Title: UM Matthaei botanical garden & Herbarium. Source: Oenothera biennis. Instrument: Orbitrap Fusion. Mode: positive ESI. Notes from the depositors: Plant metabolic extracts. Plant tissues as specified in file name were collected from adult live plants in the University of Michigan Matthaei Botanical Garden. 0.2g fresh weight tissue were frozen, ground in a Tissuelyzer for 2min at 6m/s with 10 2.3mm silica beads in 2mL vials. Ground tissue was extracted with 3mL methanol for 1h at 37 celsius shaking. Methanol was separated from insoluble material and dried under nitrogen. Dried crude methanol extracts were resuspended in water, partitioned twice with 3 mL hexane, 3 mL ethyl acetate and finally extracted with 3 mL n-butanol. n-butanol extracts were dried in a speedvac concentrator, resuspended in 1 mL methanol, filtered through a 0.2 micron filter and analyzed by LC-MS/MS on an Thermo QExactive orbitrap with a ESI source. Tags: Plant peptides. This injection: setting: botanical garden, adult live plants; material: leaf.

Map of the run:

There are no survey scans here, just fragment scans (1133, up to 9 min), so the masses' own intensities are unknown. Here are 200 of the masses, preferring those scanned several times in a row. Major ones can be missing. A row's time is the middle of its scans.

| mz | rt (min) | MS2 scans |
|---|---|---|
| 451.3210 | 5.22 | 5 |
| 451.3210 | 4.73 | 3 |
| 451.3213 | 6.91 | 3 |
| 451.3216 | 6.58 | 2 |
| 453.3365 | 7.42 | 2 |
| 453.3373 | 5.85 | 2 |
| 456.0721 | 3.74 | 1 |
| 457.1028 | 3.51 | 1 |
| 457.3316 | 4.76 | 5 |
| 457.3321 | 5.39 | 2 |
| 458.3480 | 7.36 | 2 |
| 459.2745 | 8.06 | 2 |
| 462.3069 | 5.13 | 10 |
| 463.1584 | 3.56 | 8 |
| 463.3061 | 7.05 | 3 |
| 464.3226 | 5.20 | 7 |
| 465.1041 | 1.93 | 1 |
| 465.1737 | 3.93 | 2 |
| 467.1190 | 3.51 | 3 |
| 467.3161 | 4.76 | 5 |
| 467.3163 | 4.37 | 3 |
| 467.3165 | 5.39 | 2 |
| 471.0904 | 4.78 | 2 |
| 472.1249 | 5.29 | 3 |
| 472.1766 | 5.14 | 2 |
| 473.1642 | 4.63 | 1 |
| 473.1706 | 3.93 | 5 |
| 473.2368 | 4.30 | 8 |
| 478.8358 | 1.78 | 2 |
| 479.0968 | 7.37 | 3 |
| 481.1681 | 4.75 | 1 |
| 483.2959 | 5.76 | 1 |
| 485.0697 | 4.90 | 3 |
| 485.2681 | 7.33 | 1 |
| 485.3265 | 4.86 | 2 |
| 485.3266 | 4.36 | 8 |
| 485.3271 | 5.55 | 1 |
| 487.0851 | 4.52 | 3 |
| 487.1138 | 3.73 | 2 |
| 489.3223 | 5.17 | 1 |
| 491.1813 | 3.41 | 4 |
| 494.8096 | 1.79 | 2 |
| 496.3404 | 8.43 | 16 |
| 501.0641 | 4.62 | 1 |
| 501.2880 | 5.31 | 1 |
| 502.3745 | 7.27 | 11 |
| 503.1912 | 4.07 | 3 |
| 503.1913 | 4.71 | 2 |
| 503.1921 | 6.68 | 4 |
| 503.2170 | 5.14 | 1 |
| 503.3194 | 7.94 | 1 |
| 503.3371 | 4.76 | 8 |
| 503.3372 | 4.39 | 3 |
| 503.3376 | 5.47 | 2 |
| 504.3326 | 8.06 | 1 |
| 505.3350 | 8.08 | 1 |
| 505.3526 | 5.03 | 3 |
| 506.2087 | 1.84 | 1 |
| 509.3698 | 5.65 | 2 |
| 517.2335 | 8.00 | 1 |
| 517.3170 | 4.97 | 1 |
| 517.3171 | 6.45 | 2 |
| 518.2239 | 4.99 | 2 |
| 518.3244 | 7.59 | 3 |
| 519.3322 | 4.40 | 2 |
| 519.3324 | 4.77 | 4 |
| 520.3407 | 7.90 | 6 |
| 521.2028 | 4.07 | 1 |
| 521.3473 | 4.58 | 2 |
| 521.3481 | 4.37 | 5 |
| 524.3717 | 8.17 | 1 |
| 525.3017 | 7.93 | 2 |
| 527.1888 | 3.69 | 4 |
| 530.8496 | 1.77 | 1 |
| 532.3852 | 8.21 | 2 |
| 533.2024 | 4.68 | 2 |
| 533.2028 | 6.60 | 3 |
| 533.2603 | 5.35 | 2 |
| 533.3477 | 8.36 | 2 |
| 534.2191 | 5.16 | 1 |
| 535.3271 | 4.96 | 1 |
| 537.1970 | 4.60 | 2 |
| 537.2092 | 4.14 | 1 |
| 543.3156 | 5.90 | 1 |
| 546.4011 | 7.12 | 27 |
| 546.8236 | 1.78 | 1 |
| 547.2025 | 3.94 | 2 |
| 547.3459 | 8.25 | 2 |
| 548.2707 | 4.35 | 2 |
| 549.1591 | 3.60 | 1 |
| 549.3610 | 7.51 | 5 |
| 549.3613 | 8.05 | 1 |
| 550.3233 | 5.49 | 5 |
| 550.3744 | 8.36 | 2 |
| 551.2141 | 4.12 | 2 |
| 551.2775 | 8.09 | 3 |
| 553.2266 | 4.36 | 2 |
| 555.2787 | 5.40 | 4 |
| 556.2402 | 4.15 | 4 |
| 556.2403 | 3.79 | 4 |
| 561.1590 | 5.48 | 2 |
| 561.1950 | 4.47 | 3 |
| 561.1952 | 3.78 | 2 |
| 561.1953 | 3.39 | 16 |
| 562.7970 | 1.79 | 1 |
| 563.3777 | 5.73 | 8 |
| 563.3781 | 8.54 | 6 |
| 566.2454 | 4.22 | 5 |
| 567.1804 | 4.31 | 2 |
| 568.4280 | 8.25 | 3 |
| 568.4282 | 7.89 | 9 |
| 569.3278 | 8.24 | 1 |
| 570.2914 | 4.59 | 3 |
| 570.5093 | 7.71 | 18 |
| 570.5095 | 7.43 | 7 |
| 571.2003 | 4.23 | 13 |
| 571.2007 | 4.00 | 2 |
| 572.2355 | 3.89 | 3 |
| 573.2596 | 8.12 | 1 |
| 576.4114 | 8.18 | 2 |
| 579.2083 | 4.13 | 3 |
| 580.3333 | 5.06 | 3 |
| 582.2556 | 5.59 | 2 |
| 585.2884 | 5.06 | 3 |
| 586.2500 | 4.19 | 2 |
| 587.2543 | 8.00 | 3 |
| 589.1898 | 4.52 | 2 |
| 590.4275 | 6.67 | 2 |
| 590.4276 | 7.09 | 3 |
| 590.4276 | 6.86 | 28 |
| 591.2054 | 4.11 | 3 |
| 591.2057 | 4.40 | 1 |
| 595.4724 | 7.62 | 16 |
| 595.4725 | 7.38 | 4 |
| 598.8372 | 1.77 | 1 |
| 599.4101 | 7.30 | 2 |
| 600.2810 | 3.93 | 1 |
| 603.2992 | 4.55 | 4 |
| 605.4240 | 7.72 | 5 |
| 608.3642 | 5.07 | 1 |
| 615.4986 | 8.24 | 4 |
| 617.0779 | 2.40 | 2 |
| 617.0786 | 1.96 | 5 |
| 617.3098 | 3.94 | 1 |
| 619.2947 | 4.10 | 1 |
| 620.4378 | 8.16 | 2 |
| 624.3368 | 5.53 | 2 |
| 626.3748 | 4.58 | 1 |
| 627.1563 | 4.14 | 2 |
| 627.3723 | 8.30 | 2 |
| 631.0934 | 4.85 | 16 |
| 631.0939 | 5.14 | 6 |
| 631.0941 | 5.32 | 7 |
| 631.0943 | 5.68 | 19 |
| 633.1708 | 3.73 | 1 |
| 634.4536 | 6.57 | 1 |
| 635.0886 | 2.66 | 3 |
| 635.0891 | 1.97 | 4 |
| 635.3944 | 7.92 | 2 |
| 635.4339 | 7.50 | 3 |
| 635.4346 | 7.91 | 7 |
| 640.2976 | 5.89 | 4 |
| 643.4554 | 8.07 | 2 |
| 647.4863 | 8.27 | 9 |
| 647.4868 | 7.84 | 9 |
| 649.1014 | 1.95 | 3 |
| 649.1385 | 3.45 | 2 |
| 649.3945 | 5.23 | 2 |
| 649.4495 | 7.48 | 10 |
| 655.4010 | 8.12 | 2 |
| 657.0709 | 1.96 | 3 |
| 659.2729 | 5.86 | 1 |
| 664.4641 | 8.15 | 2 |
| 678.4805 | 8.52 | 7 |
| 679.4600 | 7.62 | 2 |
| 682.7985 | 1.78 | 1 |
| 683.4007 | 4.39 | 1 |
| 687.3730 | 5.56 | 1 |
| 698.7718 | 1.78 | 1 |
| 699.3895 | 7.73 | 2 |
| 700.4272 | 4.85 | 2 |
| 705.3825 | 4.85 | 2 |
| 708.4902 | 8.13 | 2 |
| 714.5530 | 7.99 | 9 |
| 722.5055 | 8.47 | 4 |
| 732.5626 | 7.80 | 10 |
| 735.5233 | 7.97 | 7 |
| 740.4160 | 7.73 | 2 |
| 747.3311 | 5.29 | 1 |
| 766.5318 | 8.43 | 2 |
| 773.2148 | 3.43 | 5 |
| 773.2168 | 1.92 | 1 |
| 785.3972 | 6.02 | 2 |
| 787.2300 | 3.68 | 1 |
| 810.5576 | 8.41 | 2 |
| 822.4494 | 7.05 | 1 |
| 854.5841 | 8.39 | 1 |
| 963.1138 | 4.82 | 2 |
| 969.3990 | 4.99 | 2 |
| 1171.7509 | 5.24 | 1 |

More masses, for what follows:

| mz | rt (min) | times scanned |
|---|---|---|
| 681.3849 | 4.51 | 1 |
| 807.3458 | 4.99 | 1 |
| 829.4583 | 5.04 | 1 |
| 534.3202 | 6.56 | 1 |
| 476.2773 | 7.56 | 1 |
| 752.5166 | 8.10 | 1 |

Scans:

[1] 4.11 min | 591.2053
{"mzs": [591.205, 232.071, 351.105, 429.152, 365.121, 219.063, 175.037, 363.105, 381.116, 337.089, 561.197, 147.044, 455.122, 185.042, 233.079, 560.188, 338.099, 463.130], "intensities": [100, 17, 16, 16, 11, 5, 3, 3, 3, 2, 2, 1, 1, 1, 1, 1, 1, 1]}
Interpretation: [M+Na]+ of C27H36O13; a weak lead is Citrusin B, COc1cc(C(O)C(CO)Oc2c(OC)cc(C=CCO)cc2OC)ccc1OC1OC(CO)C(O)C(O)C1O or something close to it. Likely class: Lignan glycosides.
Assigned peaks: 591.205 = C27H36NaO13+ (precursor) | 561.197 = C26H34NaO12+ (loss of CH2O) | 429.152 = C21H26NaO8+ (loss of C6H10O5) | 381.116 = C16H22NaO9+ | 365.121 = C16H22NaO8+ | 363.105 = C16H20NaO8+ | 233.079 = C11H14NaO4+ | 232.071 = C11H13NaO4+• | 219.063 = C10H12NaO4+ | 175.037 = C8H8NaO3+ | 147.044 = C9H7O2+

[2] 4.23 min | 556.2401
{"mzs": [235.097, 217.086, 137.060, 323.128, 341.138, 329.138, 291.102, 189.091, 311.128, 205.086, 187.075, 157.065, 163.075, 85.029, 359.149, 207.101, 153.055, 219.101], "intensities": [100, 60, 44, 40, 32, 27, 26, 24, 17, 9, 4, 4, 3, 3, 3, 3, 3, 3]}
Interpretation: [M+NH4]+ of C26H34O12; a weak lead is COc1cc(C2OCC(C(O)c3ccc(OC4OC(CO)C(O)C(O)C4O)c(OC)c3)C2CO)ccc1O or something close to it. Likely class: Lignan glycosides.
Assigned peaks: 291.102 = C19H15O3+ | 235.097 = C13H15O4+ | 217.086 = C13H13O3+ | 205.086 = C12H13O3+ | 189.091 = C12H13O2+ | 137.060 = C8H9O2+

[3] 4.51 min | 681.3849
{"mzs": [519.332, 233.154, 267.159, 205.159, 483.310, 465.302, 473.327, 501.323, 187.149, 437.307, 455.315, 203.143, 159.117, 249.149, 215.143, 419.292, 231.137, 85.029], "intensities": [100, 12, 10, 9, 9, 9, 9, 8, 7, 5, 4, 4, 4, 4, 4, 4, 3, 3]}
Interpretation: [M+H]+ of C36H56O12; a weak lead is CC1(C)CCC2(C(=O)OC3OC(CO)C(O)C(O)C3O)CCC3(C)C(=CC(=O)C4C5(C)CC(O)C(O)C(C)(CO)C5CCC43C)C2C1O or something close to it.
Assigned peaks: 519.332 = C30H47O7+ (loss of C6H10O5) | 501.323 = C30H45O6+ (loss of C6H12O6) | 473.327 = C29H45O5+ | 437.307 = C29H41O3+ | 267.159 = C15H23O4+ | 233.154 = C15H21O2+ | 205.159 = C14H21O+ | 203.143 = C14H19O+ | 187.149 = C14H19+
Candidates for C36H56O12 [M+H]+, with the chance of each: CC1(C)CCC2(C(=O)OC3OC(CO)C(O)C(O)C3O)CCC3(C)C(=CC(=O)C4C5(C)CC(O)C(O)C(C)(CO)C5CCC43C)C2C1O (0.28) | Suavissimoside R1, CC1CCC2(C(=O)OC3OC(CO)C(O)C(O)C3O)CCC3(C)C(=CCC4C5(C)CC(O)C(O)C(C)(C(=O)O)C5CCC43C)C2C1(C)O (0.04) | something else (0.68)

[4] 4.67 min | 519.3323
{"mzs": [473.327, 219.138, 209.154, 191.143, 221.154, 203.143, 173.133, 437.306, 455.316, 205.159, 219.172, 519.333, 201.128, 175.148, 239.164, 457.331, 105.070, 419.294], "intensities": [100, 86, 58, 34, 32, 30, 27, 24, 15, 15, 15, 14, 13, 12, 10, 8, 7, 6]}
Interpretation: [M+H]+ of C30H46O7; a weak lead is CC1(C)CCC2(C(=O)O)CCC3(C)C(=CCC4C5(C)CC(O)C(O)C(C)(C(=O)O)C5CCC43C)C2C1O or something close to it.
Assigned peaks: 519.333 = C30H47O7+ (precursor) | 473.327 = C29H45O5+ (loss of CH2O2) | 457.331 = C29H45O4+ (loss of CH2O3) | 455.316 = C29H43O4+ (loss of CH2O2 + H2O) | 437.306 = C29H41O3+ | 239.164 = C14H23O3+ | 221.154 = C14H21O2+ | 219.138 = C14H19O2+ | 209.154 = C13H21O2+ | 205.159 = C14H21O+ | 203.143 = C14H19O+ | 201.128 = C14H17O+ | 191.143 = C13H19O+ | 175.148 = C13H19+ | 173.133 = C13H17+ | 105.070 = C8H9+

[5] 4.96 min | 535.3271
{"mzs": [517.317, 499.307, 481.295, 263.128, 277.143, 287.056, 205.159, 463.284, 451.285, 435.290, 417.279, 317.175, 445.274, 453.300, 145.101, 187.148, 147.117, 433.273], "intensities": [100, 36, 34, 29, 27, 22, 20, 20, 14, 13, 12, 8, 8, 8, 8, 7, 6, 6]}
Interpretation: Tentatively CC1(CO)CC(O)C2(C(=O)O)CCC34CC3(C=CC3C5(C)C(O)C(O)C(O)C(C)(CO)C5CCC34C)C2C1 (C30H46O8, [M+H]+).
Assigned peaks: 517.317 = C30H45O7+ (loss of H2O) | 499.307 = C30H43O6+ (loss of 2 H2O) | 451.285 = C29H39O4+ | 445.274 = C30H37O3+ | 435.290 = C29H39O3+ | 417.279 = C29H37O2+ | 287.056 = C15H11O6+ | 263.128 = C15H19O4+ | 205.159 = C14H21O+ | 187.148 = C14H19+ | 147.117 = C11H15+ | 145.101 = C11H13+
Candidates for C30H46O8 [M+H]+, with the chance of each: CC1(CO)CC(O)C2(C(=O)O)CCC34CC3(C=CC3C5(C)C(O)C(O)C(O)C(C)(CO)C5CCC34C)C2C1 (0.52) | CC1(C(=O)O)CC2C3=CCC4C5(C)CC(O)C(O)C(C)(CO)C5CCC4(C)C3(C)CCC2(C(=O)O)CC1O (0.06) | CC1(CO)CC(O)C2(C(=O)O)CCC34CC3(C=CC3C5(C)CC(O)C(O)C(CO)(CO)C5CCC34C)C2C1 (0.03) | something else (0.39)

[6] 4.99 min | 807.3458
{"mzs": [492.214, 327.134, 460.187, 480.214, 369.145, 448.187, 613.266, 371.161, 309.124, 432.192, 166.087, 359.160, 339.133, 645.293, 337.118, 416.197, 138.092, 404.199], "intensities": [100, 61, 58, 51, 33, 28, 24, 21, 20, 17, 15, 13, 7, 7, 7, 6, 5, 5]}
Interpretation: [M+H]+ of C41H50N4O13; a weak lead is C=CC1=C(C)C(Cc2[nH]c(C3c4[nH]c(Cc5[nH]c(C=O)c(C)c5CCOC5OC(CO)C(O)C(O)C5O)c(C)c4C(=O)C3C(=O)OC)c(CCC(=O)O)c2C)NC1=O or something close to it. Likely class: Tetrapyrroles and derivatives.
Assigned peaks: 613.266 = C33H41O11+ (loss of C8H10N4O2) | 492.214 = C27H30N3O6+ | 480.214 = C26H30N3O6+ | 460.187 = C26H26N3O5+ | 448.187 = C22H28N2O8+• | 432.192 = C25H26N3O4+ | 416.197 = C25H26N3O3+ | 404.199 = C24H26N3O3+ | 371.161 = C20H23N2O5+ | 369.145 = C20H21N2O5+ | 309.124 = C18H17N2O3+ | 166.087 = C9H12NO2+ | 138.092 = C8H12NO+

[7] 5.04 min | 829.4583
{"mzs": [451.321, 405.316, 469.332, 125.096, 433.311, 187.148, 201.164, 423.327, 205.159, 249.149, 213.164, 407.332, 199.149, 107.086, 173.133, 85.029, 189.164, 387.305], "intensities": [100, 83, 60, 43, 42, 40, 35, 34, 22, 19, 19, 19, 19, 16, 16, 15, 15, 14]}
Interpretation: [M+H]+ of C42H68O16; a weak lead is CC1(C)CCC2(C(=O)OC3OC(CO)C(O)C(O)C3O)CCC3(C)C(=CCC4C5(C)CC(O)C(OC6OC(CO)C(O)C(O)C6O)C(C)(CO)C5CCC43C)C2C1O or something close to it.
Assigned peaks: 469.332 = C30H45O4+ | 451.321 = C30H43O3+ | 433.311 = C30H41O2+ | 423.327 = C29H43O2+ | 407.332 = C29H43O+ | 405.316 = C29H41O+ | 387.305 = C29H39+ | 249.149 = C15H21O3+ | 213.164 = C16H21+ | 205.159 = C14H21O+ | 201.164 = C15H21+ | 199.149 = C15H19+ | 189.164 = C14H21+ | 187.148 = C14H19+ | 173.133 = C13H17+ | 125.096 = C8H13O+ | 107.086 = C8H11+ | 85.029 = C4H5O2+

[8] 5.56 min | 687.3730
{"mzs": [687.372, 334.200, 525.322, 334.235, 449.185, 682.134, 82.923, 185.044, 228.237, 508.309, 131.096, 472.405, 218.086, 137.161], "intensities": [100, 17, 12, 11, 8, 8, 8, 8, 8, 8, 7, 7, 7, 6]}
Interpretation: [M+Na]+ of C36H56O11; a weak lead is Ilexsaponin A1, CC1CCC2(C(=O)OC3OC(CO)C(O)C(O)C3O)CCC3(C)C(=CCC4C5(C)CCC(O)C(C)(C(=O)O)C5CCC43C)C2C1(C)O or something close to it.

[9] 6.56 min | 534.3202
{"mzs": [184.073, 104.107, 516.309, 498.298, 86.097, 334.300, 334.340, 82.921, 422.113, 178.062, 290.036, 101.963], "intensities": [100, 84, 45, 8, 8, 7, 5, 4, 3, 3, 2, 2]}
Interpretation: Probably PC 18:2, C26H48NO8P, as [M+H]+.
Assigned peaks: 516.309 = C26H47NO7P+ (loss of H2O) | 498.298 = C26H45NO6P+ (loss of 2 H2O) | 184.073 = C5H15NO4P+ | 104.107 = C5H14NO+ | 86.097 = C5H12N+

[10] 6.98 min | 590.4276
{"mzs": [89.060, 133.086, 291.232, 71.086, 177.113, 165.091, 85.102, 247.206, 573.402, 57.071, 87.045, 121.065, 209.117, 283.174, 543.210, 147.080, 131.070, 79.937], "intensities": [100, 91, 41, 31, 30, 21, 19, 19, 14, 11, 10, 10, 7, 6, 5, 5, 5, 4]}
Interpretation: [M+NH4]+ of C31H56O9; a weak lead is CCCCCCCCCc1ccc(OCCOCCOCCOCCOCCOCCOCCOCCO)cc1 or something close to it. Likely class: Phenol ethers.
Assigned peaks: 573.402 = C31H57O9+ (loss of NH3) | 291.232 = C19H31O2+ | 247.206 = C17H27O+ | 209.117 = C12H17O3+ | 165.091 = C10H13O2+ | 147.080 = C10H11O+ | 131.070 = C6H11O3+ | 121.065 = C8H9O+ | 87.045 = C4H7O2+ | 85.102 = C6H13+ | 71.086 = C5H11+ | 57.071 = C4H9+
Candidates for C31H56O9 [M+NH4]+, with the chance of each: CCCCCCCCCc1ccc(OCCOCCOCCOCCOCCOCCOCCOCCO)cc1 (0.42) | CCCCCCC(C)(C)c1ccc(OCCOCCOCCOCCOCCOCCOCCOCCO)cc1 (0.07) | CCC(C)CCC(CC)c1ccc(OCCOCCOCCOCCOCCOCCOCCOCCO)cc1 (0.03) | something else (0.48)

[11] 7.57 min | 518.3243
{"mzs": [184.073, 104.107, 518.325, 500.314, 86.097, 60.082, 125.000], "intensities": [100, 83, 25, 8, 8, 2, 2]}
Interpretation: LPC 18:3, C26H48NO7P, [M+H]+; lysophosphatidylcholine by its class-specific fragments.
Assigned peaks: 518.325 = C26H49NO7P+ (precursor) | 500.314 = C26H47NO6P+ (loss of H2O) | 184.073 = C5H15NO4P+ | 104.107 = C5H14NO+ | 86.097 = C5H12N+

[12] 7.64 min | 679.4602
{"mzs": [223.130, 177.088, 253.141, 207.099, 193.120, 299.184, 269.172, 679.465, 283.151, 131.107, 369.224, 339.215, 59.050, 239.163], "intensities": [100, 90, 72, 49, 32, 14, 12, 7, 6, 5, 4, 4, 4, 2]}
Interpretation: Tentatively PPG (11), CC(O)COC(C)COC(C)COC(C)COC(C)COC(C)COC(C)COC(C)COC(C)COC(C)COC(C)CO (C33H68O12, [M+Na]+). This ion alone may not settle the call.
Assigned peaks: 679.465 = C33H68NaO12+ (precursor) | 299.184 = C14H28NaO5+ | 131.107 = C7H15O2+

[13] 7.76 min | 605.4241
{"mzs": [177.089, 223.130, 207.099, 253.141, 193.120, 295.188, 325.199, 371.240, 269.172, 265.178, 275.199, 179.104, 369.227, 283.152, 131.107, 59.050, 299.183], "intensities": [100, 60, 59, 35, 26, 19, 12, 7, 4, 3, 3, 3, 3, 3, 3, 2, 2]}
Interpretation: Likely Polidocanol, CCCCCCCCCCCCOCCOCCOCCOCCOCCOCCOCCOCCOCCO or a close isomer (C30H62O10, [M+Na]+). This ion alone may not settle the call.

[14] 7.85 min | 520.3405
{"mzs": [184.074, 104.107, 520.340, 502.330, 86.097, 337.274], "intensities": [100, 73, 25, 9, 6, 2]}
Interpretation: Fragments are those of a lysophosphatidylcholine. Mass fits LPC 18:2, C26H50NO7P, as [M+H]+.
Assigned peaks: 520.340 = C26H51NO7P+ (precursor) | 502.330 = C26H49NO6P+ (loss of H2O) | 184.074 = C5H15NO4P+ | 104.107 = C5H14NO+ | 86.097 = C5H12N+

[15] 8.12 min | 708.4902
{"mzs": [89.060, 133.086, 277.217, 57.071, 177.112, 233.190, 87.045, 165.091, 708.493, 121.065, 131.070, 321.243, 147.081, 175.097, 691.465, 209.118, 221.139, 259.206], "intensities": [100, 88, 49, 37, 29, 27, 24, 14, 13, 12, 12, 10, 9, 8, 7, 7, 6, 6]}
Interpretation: Tentatively Octoxynol-11, CC(C)(C)CC(C)(C)c1ccc(OCCOCCOCCOCCOCCOCCOCCOCCOCCOCCOCCO)cc1 (C36H66O12, [M+NH4]+). Likely class: Benzene and substituted derivatives.
Assigned peaks: 708.493 = C36H70NO12+ (precursor) | 691.465 = C36H67O12+ (loss of NH3) | 321.243 = C20H33O3+ | 277.217 = C18H29O2+ | 259.206 = C18H27O+ | 233.190 = C16H25O+ | 221.139 = C10H21O5+ | 209.118 = C12H17O3+ | 177.112 = C8H17O4+ | 175.097 = C8H15O4+ | 165.091 = C10H13O2+ | 147.081 = C10H11O+ | 133.086 = C6H13O3+ | 131.070 = C6H11O3+ | 121.065 = C8H9O+ | 89.060 = C4H9O2+ | 87.045 = C4H7O2+ | 57.071 = C4H9+
Candidates for C36H66O12 [M+NH4]+, with the chance of each: Octoxynol-11, CC(C)(C)CC(C)(C)c1ccc(OCCOCCOCCOCCOCCOCCOCCOCCOCCOCCOCCO)cc1 (0.64) | CCCCCCCCc1ccc(OCCOCCOCCOCCOCCOCCOCCOCCOCCOCCOCCO)cc1 (0.03) | something else (0.33)

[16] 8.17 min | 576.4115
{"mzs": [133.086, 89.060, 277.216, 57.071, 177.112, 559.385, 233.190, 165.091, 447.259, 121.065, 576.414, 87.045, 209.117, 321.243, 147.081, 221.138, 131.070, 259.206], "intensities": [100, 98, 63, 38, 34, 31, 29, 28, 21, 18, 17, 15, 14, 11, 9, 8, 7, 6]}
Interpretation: Tentatively Anapoe-X-114, CC(C)(C)CC(C)(C)c1ccc(OCCOCCOCCOCCOCCOCCOCCOCCO)cc1 (C30H54O9, [M+NH4]+).
Assigned peaks: 576.414 = C30H58NO9+ (precursor) | 559.385 = C30H55O9+ (loss of NH3) | 447.259 = C22H39O9+ (loss of C8H19N) | 277.216 = C18H29O2+ | 259.206 = C18H27O+ | 233.190 = C16H25O+ | 221.138 = C10H21O5+ | 209.117 = C12H17O3+ | 177.112 = C8H17O4+ | 165.091 = C10H13O2+ | 147.081 = C10H11O+ | 133.086 = C6H13O3+ | 131.070 = C6H11O3+ | 121.065 = C8H9O+ | 89.060 = C4H9O2+ | 87.045 = C4H7O2+ | 57.071 = C4H9+
Candidates for C30H54O9 [M+NH4]+, with the chance of each: Anapoe-X-114, CC(C)(C)CC(C)(C)c1ccc(OCCOCCOCCOCCOCCOCCOCCOCCO)cc1 (0.54) | CCCCCCCCc1ccc(OCCOCCOCCOCCOCCOCCOCCOCCO)cc1 (0.11) | something else (0.35)

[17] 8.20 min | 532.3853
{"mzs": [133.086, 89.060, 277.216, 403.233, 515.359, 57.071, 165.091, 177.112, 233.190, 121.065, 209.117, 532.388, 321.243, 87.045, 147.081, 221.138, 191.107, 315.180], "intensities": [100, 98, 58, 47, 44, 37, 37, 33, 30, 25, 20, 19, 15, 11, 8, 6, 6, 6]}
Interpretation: Likely CC(C)(C)CC(C)(C)c1ccc(OCCOCCOCCOCCOCCOCCOCCO)cc1 (C28H50O8, [M+NH4]+). Likely class: Benzene and substituted derivatives.
Assigned peaks: 532.388 = C28H54NO8+ (precursor) | 515.359 = C28H51O8+ (loss of NH3) | 403.233 = C20H35O8+ (*c1ccc(OCCOCCOCCOCCOCCOCCOCCO)cc1) | 277.216 = C18H29O2+ (*CCOCCOc1ccc(C(C)(C)CC(C)(C)C)cc1) | 233.190 = C16H25O+ (*CCOc1ccc(C(C)(C)CC(C)(C)C)cc1) | 209.117 = C12H17O3+ | 191.107 = C12H15O2+ | 165.091 = C10H13O2+ | 147.081 = C10H11O+ | 121.065 = C8H9O+ | 87.045 = C4H7O2+ | 57.071 = C4H9+ (*C(C)(C)C)
Candidates for C28H50O8 [M+NH4]+, with the chance of each: CC(C)(C)CC(C)(C)c1ccc(OCCOCCOCCOCCOCCOCCOCCO)cc1 (0.74) | something else (0.26)

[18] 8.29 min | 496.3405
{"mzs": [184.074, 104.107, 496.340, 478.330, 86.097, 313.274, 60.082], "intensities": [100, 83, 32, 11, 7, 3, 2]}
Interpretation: [M+H]+ of LPC 16:0, C24H50NO7P (rule-based lipid annotation). Branching and the place of the chain on the backbone are not determined.
Assigned peaks: 496.340 = C24H51NO7P+ (precursor) | 478.330 = C24H49NO6P+ (loss of H2O) | 184.074 = C5H15NO4P+ | 104.107 = C5H14NO+ | 86.097 = C5H12N+

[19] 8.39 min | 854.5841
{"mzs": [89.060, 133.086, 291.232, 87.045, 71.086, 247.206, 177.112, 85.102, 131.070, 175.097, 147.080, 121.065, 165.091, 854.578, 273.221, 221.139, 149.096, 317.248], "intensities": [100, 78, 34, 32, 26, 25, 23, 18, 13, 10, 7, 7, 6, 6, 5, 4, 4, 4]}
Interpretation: [M+NH4]+ of C43H80O15; a weak lead is CCCCCCCCCc1ccc(OCCOCCOCCOCCOCCOCCOCCOCCOCCOCCOCCOCCOCCOCCO)cc1 or something close to it. Likely class: Phenol ethers.
Assigned peaks: 854.578 = C43H84NO15+ (precursor) | 291.232 = C19H31O2+ | 273.221 = C19H29O+ | 247.206 = C17H27O+ | 177.112 = C8H17O4+ | 175.097 = C8H15O4+ | 165.091 = C10H13O2+ | 147.080 = C10H11O+ | 133.086 = C6H13O3+ | 131.070 = C6H11O3+ | 121.065 = C8H9O+ | 89.060 = C4H9O2+ | 87.045 = C4H7O2+ | 85.102 = C6H13+ | 71.086 = C5H11+
Candidates for C43H80O15 [M+NH4]+, with the chance of each: CCCCCCCCCc1ccc(OCCOCCOCCOCCOCCOCCOCCOCCOCCOCCOCCOCCOCCOCCO)cc1 (0.33) | CCC(C)CCC(CC)c1ccc(OCCOCCOCCOCCOCCOCCOCCOCCOCCOCCOCCOCCOCCOCCO)cc1 (0.06) | CCCCCCC(C)(C)c1ccc(OCCOCCOCCOCCOCCOCCOCCOCCOCCOCCOCCOCCOCCOCCO)cc1 (0.04) | something else (0.57)

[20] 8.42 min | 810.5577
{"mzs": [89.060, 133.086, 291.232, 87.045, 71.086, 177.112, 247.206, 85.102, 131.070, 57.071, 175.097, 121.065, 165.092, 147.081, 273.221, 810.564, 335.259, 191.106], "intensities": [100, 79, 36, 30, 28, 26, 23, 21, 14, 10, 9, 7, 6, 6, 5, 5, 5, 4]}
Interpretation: [M+NH4]+ of C41H76O14; a weak lead is CCCCCCCCCc1ccc(OCCOCCOCCOCCOCCOCCOCCOCCOCCOCCOCCOCCOCCO)cc1 or something close to it.
Assigned peaks: 810.564 = C41H80NO14+ (precursor) | 335.259 = C21H35O3+ | 291.232 = C19H31O2+ | 273.221 = C19H29O+ | 247.206 = C17H27O+ | 177.112 = C8H17O4+ | 175.097 = C8H15O4+ | 165.092 = C10H13O2+ | 147.081 = C10H11O+ | 133.086 = C6H13O3+ | 131.070 = C6H11O3+ | 121.065 = C8H9O+ | 89.060 = C4H9O2+ | 87.045 = C4H7O2+ | 85.102 = C6H13+ | 71.086 = C5H11+ | 57.071 = C4H9+
Candidates for C41H76O14 [M+NH4]+, with the chance of each: CCCCCCCCCc1ccc(OCCOCCOCCOCCOCCOCCOCCOCCOCCOCCOCCOCCOCCO)cc1 (0.23) | CCCCCCC(C)(C)c1ccc(OCCOCCOCCOCCOCCOCCOCCOCCOCCOCCOCCOCCOCCO)cc1 (0.05) | CCC(C)CCC(CC)c1ccc(OCCOCCOCCOCCOCCOCCOCCOCCOCCOCCOCCOCCOCCO)cc1 (0.05) | CCCCCC(C)(CC)c1ccc(OCCOCCOCCOCCOCCOCCOCCOCCOCCOCCOCCOCCOCCO)cc1 (0.03) | something else (0.64)

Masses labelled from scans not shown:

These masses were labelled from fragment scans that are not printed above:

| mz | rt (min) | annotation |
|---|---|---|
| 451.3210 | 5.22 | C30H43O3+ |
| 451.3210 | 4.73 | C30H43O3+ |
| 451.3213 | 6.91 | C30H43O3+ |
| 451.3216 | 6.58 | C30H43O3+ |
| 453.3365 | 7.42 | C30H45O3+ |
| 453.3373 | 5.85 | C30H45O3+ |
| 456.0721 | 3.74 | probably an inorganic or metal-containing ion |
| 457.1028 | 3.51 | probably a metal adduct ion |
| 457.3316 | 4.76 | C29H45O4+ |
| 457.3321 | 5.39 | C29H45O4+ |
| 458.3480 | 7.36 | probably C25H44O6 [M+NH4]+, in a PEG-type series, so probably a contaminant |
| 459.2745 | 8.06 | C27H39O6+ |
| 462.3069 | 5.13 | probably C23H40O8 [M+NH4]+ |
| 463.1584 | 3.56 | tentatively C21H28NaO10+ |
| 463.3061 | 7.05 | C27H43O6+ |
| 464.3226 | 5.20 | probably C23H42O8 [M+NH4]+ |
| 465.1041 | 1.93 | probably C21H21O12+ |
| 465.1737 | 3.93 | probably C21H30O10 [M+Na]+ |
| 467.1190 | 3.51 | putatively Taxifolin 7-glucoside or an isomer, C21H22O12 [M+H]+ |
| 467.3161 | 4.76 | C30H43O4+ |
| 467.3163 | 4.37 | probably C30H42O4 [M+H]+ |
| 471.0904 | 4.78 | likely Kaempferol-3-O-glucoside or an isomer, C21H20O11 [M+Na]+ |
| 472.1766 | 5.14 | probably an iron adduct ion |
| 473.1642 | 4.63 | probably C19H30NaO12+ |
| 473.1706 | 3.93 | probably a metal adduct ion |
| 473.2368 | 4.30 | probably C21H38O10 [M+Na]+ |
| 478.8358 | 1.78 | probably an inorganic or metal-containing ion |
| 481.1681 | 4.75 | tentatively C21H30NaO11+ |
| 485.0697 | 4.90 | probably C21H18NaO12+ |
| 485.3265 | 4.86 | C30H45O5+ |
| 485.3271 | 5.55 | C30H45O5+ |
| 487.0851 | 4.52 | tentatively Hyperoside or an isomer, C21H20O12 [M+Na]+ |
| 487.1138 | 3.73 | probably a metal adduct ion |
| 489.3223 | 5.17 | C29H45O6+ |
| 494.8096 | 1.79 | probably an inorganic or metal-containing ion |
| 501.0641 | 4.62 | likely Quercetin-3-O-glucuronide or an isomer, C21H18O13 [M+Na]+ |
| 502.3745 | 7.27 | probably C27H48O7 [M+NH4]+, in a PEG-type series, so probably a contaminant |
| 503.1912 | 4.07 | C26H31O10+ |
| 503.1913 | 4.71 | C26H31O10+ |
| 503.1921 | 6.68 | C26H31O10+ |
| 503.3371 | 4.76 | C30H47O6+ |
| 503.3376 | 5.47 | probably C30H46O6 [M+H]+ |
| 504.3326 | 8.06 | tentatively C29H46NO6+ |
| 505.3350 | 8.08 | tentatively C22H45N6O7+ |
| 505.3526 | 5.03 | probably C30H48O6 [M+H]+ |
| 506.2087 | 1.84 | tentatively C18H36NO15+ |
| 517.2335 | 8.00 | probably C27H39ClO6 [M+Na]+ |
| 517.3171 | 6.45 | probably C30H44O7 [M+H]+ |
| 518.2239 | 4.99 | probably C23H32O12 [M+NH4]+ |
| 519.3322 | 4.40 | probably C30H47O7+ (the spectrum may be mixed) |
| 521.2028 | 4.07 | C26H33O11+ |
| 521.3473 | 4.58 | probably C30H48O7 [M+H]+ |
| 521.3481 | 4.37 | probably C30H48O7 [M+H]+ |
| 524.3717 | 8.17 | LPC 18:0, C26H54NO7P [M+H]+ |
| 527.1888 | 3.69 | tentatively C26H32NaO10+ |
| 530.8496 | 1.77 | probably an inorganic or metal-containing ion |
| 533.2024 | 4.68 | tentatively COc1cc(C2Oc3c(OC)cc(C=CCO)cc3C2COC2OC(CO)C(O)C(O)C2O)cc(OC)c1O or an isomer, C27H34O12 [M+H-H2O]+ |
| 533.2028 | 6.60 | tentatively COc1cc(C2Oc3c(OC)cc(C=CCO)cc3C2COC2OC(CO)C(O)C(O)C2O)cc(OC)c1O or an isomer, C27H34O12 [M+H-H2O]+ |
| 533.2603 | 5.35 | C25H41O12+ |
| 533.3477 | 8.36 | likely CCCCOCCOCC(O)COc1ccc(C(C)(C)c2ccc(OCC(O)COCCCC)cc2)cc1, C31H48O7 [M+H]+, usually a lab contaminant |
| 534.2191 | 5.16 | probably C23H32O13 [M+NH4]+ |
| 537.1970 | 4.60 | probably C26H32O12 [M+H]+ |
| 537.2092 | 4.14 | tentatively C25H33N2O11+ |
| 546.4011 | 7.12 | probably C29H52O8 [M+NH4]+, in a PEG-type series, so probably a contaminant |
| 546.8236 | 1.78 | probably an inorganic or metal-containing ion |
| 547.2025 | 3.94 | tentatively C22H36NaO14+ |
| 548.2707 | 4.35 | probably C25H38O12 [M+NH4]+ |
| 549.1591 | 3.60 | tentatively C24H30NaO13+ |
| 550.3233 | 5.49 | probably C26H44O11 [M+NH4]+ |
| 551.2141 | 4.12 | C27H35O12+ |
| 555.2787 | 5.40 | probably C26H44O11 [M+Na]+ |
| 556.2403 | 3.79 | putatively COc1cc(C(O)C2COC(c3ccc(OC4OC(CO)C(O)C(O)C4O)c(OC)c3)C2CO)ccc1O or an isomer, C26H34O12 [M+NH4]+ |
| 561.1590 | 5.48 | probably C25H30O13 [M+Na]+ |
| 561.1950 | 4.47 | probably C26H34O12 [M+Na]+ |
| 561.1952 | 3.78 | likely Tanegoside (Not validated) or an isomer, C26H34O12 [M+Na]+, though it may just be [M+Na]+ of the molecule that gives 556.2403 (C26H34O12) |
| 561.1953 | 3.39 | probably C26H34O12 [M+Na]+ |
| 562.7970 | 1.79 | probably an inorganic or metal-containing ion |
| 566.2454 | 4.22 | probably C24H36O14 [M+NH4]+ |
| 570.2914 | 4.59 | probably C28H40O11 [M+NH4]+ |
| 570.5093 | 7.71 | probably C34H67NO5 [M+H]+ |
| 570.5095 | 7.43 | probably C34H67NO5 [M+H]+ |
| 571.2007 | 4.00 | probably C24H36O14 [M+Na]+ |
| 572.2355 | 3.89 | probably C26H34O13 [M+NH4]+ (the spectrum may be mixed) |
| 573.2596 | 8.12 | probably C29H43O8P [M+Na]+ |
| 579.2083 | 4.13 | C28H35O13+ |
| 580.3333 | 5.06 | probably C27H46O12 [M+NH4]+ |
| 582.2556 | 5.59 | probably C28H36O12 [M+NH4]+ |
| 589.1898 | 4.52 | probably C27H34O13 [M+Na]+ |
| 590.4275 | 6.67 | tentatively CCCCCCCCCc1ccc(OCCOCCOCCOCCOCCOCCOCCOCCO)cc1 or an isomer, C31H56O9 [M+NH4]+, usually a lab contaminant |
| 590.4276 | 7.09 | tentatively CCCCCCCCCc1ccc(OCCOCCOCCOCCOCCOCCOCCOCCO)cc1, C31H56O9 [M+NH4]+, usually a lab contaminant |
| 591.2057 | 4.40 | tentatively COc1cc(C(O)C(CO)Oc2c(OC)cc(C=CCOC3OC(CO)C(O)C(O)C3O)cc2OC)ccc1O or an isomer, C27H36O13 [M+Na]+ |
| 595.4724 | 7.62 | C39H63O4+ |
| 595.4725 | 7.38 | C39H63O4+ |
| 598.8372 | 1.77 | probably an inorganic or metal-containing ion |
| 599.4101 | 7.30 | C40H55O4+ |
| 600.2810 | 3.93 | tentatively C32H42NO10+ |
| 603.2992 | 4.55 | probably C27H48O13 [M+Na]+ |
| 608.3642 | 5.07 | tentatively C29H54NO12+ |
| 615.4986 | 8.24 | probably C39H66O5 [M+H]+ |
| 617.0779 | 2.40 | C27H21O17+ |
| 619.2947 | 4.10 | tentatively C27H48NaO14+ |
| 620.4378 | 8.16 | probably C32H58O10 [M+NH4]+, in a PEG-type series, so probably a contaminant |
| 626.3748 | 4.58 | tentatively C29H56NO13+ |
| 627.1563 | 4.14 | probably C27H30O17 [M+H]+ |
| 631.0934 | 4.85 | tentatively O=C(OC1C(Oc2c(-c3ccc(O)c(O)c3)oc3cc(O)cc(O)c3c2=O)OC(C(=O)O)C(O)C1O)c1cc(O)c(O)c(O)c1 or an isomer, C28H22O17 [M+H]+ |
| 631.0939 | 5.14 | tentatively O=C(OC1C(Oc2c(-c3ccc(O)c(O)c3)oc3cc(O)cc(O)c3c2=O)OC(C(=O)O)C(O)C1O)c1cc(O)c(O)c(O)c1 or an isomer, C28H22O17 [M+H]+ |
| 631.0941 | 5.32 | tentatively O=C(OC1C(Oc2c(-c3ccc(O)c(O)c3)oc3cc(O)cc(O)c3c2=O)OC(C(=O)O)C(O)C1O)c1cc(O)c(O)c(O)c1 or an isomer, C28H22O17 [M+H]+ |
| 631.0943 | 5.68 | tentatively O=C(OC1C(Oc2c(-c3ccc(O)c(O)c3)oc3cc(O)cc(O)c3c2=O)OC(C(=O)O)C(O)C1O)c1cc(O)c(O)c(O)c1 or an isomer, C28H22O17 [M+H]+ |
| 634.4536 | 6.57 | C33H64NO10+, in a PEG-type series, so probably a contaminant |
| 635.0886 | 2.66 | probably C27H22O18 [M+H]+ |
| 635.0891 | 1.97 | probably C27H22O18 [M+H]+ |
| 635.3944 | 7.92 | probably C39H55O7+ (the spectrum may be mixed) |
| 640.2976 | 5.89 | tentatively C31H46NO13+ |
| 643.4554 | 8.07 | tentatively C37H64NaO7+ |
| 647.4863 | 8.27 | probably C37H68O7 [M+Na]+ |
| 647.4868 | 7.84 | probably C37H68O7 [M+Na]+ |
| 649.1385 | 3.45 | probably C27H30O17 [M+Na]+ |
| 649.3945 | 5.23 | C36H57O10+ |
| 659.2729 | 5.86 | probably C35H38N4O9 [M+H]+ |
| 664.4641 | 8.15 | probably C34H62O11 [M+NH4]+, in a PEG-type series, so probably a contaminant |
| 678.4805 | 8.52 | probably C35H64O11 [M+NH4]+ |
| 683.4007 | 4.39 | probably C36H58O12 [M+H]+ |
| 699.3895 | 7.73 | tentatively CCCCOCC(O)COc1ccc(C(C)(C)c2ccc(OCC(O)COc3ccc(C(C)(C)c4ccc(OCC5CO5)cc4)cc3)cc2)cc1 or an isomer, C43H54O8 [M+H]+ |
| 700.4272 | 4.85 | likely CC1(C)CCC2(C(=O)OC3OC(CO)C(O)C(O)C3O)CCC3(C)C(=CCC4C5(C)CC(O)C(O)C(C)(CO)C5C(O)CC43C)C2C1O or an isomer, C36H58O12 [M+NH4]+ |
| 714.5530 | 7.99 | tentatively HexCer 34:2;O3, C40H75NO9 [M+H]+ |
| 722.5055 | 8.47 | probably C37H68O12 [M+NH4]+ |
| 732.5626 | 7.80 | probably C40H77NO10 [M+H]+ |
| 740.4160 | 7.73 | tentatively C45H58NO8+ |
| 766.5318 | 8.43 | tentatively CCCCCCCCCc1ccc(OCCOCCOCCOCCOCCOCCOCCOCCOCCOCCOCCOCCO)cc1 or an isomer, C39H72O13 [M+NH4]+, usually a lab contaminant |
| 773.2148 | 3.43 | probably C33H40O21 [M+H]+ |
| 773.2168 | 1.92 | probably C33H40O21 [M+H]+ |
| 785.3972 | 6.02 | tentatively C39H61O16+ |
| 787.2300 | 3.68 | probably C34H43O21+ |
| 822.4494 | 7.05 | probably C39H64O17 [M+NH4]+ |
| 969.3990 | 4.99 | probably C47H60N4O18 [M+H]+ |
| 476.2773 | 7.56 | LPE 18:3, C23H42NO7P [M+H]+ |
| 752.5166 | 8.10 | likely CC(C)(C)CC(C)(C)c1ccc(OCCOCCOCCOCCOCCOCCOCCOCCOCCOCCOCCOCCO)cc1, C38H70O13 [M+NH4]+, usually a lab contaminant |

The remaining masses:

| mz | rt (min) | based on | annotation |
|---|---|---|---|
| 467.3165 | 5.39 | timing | probably [M+H-2H2O]+ of the molecule that gives 503.3376 (C30H46O6) |
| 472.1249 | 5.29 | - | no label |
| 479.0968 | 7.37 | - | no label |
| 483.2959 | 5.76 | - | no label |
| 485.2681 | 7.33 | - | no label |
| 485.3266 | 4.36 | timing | probably [M+H-2H2O]+ of the molecule that gives 521.3481 (C30H48O7) |
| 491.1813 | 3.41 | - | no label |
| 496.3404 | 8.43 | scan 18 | LPC 16:0, C24H50NO7P [M+H]+ |
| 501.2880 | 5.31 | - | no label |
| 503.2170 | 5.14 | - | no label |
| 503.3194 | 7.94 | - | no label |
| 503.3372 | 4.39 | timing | probably [M+H-H2O]+ of the molecule that gives 521.3481 (C30H48O7) |
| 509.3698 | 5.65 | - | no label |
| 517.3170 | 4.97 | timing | probably [M+H-H2O]+ of the molecule that gives 535.3271 (C30H46O8) |
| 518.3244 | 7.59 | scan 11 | LPC 18:3, C26H48NO7P [M+H]+ |
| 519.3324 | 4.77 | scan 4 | tentatively CC1(C)CCC2(C(=O)O)CCC3(C)C(=CCC4C5(C)CC(O)C(O)C(C)(C(=O)O)C5CCC43C)C2C1O or an isomer, C30H46O7 [M+H]+ |
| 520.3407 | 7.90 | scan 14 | LPC 18:2, C26H50NO7P [M+H]+ |
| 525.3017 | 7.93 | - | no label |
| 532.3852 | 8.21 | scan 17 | likely CC(C)(C)CC(C)(C)c1ccc(OCCOCCOCCOCCOCCOCCOCCO)cc1, C28H50O8 [M+NH4]+, usually a lab contaminant |
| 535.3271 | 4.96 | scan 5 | tentatively CC1(CO)CC(O)C2(C(=O)O)CCC34CC3(C=CC3C5(C)C(O)C(O)C(O)C(C)(CO)C5CCC34C)C2C1, C30H46O8 [M+H]+ |
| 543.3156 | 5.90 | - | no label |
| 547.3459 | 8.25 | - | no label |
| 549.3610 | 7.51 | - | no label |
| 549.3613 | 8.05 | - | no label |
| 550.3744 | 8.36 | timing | probably [M+NH4]+ of the molecule that gives 533.3477 (C31H48O7), usually a lab contaminant |
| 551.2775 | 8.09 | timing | probably [M+H]+ of the molecule that gives 573.2596 (C29H43O8P) |
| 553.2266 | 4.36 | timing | probably [M+Na]+ of the molecule that gives 548.2707 (C25H38O12) |
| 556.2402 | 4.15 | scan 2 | tentatively COc1cc(C2OCC(C(O)c3ccc(OC4OC(CO)C(O)C(O)C4O)c(OC)c3)C2CO)ccc1O or an isomer, C26H34O12 [M+NH4]+ |
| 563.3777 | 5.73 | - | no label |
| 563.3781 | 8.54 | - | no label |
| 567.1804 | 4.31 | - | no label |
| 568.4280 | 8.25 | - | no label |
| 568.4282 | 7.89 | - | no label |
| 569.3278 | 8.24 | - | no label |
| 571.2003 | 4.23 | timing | probably [M+Na]+ of the molecule that gives 566.2454 (C24H36O14) |
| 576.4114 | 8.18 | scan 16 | tentatively Anapoe-X-114, C30H54O9 [M+NH4]+, usually a lab contaminant |
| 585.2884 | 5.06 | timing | probably [M+Na]+ of the molecule that gives 580.3333 (C27H46O12) |
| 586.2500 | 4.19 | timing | probably [M+NH4]+ of the molecule that gives 591.2054 (tentatively Citrusin B or an isomer) |
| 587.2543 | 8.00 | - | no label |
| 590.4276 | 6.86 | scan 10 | tentatively CCCCCCCCCc1ccc(OCCOCCOCCOCCOCCOCCOCCOCCO)cc1 or an isomer, C31H56O9 [M+NH4]+, usually a lab contaminant |
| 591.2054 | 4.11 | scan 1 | tentatively Citrusin B or an isomer, C27H36O13 [M+Na]+ |
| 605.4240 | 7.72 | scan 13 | likely Polidocanol or an isomer, C30H62O10 [M+Na]+, usually a lab contaminant |
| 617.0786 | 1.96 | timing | probably [M+H-H2O]+ of the molecule that gives 635.0891 (C27H22O18) |
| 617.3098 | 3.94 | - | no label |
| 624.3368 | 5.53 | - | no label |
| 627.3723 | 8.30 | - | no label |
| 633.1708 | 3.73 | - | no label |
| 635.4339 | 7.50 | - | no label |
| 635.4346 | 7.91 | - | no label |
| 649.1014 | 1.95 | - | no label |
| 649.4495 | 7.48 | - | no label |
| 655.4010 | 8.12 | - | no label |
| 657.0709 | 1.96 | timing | probably [M+Na]+ of the molecule that gives 635.0891 (C27H22O18) |
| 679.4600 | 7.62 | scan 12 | tentatively PPG (11), C33H68O12 [M+Na]+, usually a lab contaminant |
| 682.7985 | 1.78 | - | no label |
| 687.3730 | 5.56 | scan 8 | tentatively Ilexsaponin A1 or an isomer, C36H56O11 [M+Na]+ |
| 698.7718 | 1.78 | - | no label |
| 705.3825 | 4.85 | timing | probably [M+Na]+ of the molecule that gives 700.4272 (C36H58O12) |
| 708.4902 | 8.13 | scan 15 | tentatively Octoxynol-11, C36H66O12 [M+NH4]+, usually a lab contaminant |
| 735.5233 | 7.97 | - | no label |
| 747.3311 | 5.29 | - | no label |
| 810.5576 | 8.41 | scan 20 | tentatively CCCCCCCCCc1ccc(OCCOCCOCCOCCOCCOCCOCCOCCOCCOCCOCCOCCOCCO)cc1 or an isomer, C41H76O14 [M+NH4]+, usually a lab contaminant |
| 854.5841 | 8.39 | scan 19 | tentatively CCCCCCCCCc1ccc(OCCOCCOCCOCCOCCOCCOCCOCCOCCOCCOCCOCCOCCOCCO)cc1 or an isomer, C43H80O15 [M+NH4]+, usually a lab contaminant |
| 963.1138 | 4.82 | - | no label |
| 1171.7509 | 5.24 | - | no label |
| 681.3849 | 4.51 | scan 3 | tentatively CC1(C)CCC2(C(=O)OC3OC(CO)C(O)C(O)C3O)CCC3(C)C(=CC(=O)C4C5(C)CC(O)C(O)C(C)(CO)C5CCC43C)C2C1O or an isomer, C36H56O12 [M+H]+ |
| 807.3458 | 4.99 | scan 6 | tentatively C=CC1=C(C)C(Cc2[nH]c(C3c4[nH]c(Cc5[nH]c(C=O)c(C)c5CCOC5OC(CO)C(O)C(O)C5O)c(C)c4C(=O)C3C(=O)OC)c(CCC(=O)O)c2C)NC1=O or an isomer, C41H50N4O13 [M+H]+ |
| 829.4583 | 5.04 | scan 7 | tentatively CC1(C)CCC2(C(=O)OC3OC(CO)C(O)C(O)C3O)CCC3(C)C(=CCC4C5(C)CC(O)C(OC6OC(CO)C(O)C(O)C6O)C(C)(CO)C5CCC43C)C2C1O or an isomer, C42H68O16 [M+H]+ |
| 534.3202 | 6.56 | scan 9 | likely PC 18:2, C26H48NO8P [M+H]+ |

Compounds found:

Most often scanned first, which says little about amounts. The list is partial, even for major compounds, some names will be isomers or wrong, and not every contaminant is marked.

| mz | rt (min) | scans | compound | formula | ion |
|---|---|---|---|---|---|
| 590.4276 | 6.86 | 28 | tentatively CCCCCCCCCc1ccc(OCCOCCOCCOCCOCCOCCOCCOCCO)cc1 or an isomer, usually a lab contaminant | C31H56O9 | [M+NH4]+ |
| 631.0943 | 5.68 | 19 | tentatively O=C(OC1C(Oc2c(-c3ccc(O)c(O)c3)oc3cc(O)cc(O)c3c2=O)OC(C(=O)O)C(O)C1O)c1cc(O)c(O)c(O)c1 or an isomer | C28H22O17 | [M+H]+ |
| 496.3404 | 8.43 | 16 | LPC 16:0 | C24H50NO7P | [M+H]+ |
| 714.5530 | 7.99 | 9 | tentatively HexCer 34:2;O3 | C40H75NO9 | [M+H]+ |
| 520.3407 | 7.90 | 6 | LPC 18:2 | C26H50NO7P | [M+H]+ |
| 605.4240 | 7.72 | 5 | likely Polidocanol or an isomer, usually a lab contaminant | C30H62O10 | [M+Na]+ |
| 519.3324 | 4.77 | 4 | tentatively CC1(C)CCC2(C(=O)O)CCC3(C)C(=CCC4C5(C)CC(O)C(O)C(C)(C(=O)O)C5CCC43C)C2C1O or an isomer | C30H46O7 | [M+H]+ |
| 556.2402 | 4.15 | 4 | tentatively COc1cc(C2OCC(C(O)c3ccc(OC4OC(CO)C(O)C(O)C4O)c(OC)c3)C2CO)ccc1O or an isomer | C26H34O12 | [M+NH4]+ |
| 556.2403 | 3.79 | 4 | putatively COc1cc(C(O)C2COC(c3ccc(OC4OC(CO)C(O)C(O)C4O)c(OC)c3)C2CO)ccc1O or an isomer | C26H34O12 | [M+NH4]+ |
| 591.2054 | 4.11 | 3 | tentatively Citrusin B or an isomer | C27H36O13 | [M+Na]+ |
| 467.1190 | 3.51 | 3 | putatively Taxifolin 7-glucoside or an isomer | C21H22O12 | [M+H]+ |
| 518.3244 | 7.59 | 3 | LPC 18:3 | C26H48NO7P | [M+H]+ |
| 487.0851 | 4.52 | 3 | tentatively Hyperoside or an isomer | C21H20O12 | [M+Na]+ |
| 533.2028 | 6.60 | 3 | tentatively COc1cc(C2Oc3c(OC)cc(C=CCO)cc3C2COC2OC(CO)C(O)C(O)C2O)cc(OC)c1O or an isomer | C27H34O12 | [M+H-H2O]+ |
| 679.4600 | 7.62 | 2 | tentatively PPG (11), usually a lab contaminant | C33H68O12 | [M+Na]+ |
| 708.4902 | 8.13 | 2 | tentatively Octoxynol-11, usually a lab contaminant | C36H66O12 | [M+NH4]+ |
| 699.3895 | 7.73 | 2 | tentatively CCCCOCC(O)COc1ccc(C(C)(C)c2ccc(OCC(O)COc3ccc(C(C)(C)c4ccc(OCC5CO5)cc4)cc3)cc2)cc1 or an isomer | C43H54O8 | [M+H]+ |
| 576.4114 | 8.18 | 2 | tentatively Anapoe-X-114, usually a lab contaminant | C30H54O9 | [M+NH4]+ |
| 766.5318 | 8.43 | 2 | tentatively CCCCCCCCCc1ccc(OCCOCCOCCOCCOCCOCCOCCOCCOCCOCCOCCOCCO)cc1 or an isomer, usually a lab contaminant | C39H72O13 | [M+NH4]+ |
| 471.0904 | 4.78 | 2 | likely Kaempferol-3-O-glucoside or an isomer | C21H20O11 | [M+Na]+ |
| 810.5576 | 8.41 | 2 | tentatively CCCCCCCCCc1ccc(OCCOCCOCCOCCOCCOCCOCCOCCOCCOCCOCCOCCOCCO)cc1 or an isomer, usually a lab contaminant | C41H76O14 | [M+NH4]+ |
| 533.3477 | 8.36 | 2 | likely CCCCOCCOCC(O)COc1ccc(C(C)(C)c2ccc(OCC(O)COCCCC)cc2)cc1, usually a lab contaminant | C31H48O7 | [M+H]+ |
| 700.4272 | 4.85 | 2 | likely CC1(C)CCC2(C(=O)OC3OC(CO)C(O)C(O)C3O)CCC3(C)C(=CCC4C5(C)CC(O)C(O)C(C)(CO)C5C(O)CC43C)C2C1O or an isomer | C36H58O12 | [M+NH4]+ |
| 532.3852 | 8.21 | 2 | likely CC(C)(C)CC(C)(C)c1ccc(OCCOCCOCCOCCOCCOCCOCCO)cc1, usually a lab contaminant | C28H50O8 | [M+NH4]+ |
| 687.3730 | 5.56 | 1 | tentatively Ilexsaponin A1 or an isomer | C36H56O11 | [M+Na]+ |
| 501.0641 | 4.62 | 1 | likely Quercetin-3-O-glucuronide or an isomer | C21H18O13 | [M+Na]+ |
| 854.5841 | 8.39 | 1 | tentatively CCCCCCCCCc1ccc(OCCOCCOCCOCCOCCOCCOCCOCCOCCOCCOCCOCCOCCOCCO)cc1 or an isomer, usually a lab contaminant | C43H80O15 | [M+NH4]+ |
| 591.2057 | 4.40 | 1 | tentatively COc1cc(C(O)C(CO)Oc2c(OC)cc(C=CCOC3OC(CO)C(O)C(O)C3O)cc2OC)ccc1O or an isomer | C27H36O13 | [M+Na]+ |
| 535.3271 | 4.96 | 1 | tentatively CC1(CO)CC(O)C2(C(=O)O)CCC34CC3(C=CC3C5(C)C(O)C(O)C(O)C(C)(CO)C5CCC34C)C2C1 | C30H46O8 | [M+H]+ |
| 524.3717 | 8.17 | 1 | LPC 18:0 | C26H54NO7P | [M+H]+ |
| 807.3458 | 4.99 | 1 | tentatively C=CC1=C(C)C(Cc2[nH]c(C3c4[nH]c(Cc5[nH]c(C=O)c(C)c5CCOC5OC(CO)C(O)C(O)C5O)c(C)c4C(=O)C3C(=O)OC)c(CCC(=O)O)c2C)NC1=O or an isomer | C41H50N4O13 | [M+H]+ |
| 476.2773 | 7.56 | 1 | LPE 18:3 | C23H42NO7P | [M+H]+ |
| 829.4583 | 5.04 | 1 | tentatively CC1(C)CCC2(C(=O)OC3OC(CO)C(O)C(O)C3O)CCC3(C)C(=CCC4C5(C)CC(O)C(OC6OC(CO)C(O)C(O)C6O)C(C)(CO)C5CCC43C)C2C1O or an isomer | C42H68O16 | [M+H]+ |
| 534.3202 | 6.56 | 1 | likely PC 18:2 | C26H48NO8P | [M+H]+ |
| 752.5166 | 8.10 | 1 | likely CC(C)(C)CC(C)(C)c1ccc(OCCOCCOCCOCCOCCOCCOCCOCCOCCOCCOCCOCCO)cc1, usually a lab contaminant | C38H70O13 | [M+NH4]+ |
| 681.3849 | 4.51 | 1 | tentatively CC1(C)CCC2(C(=O)OC3OC(CO)C(O)C(O)C3O)CCC3(C)C(=CC(=O)C4C5(C)CC(O)C(O)C(C)(CO)C5CCC43C)C2C1O or an isomer | C36H56O12 | [M+H]+ |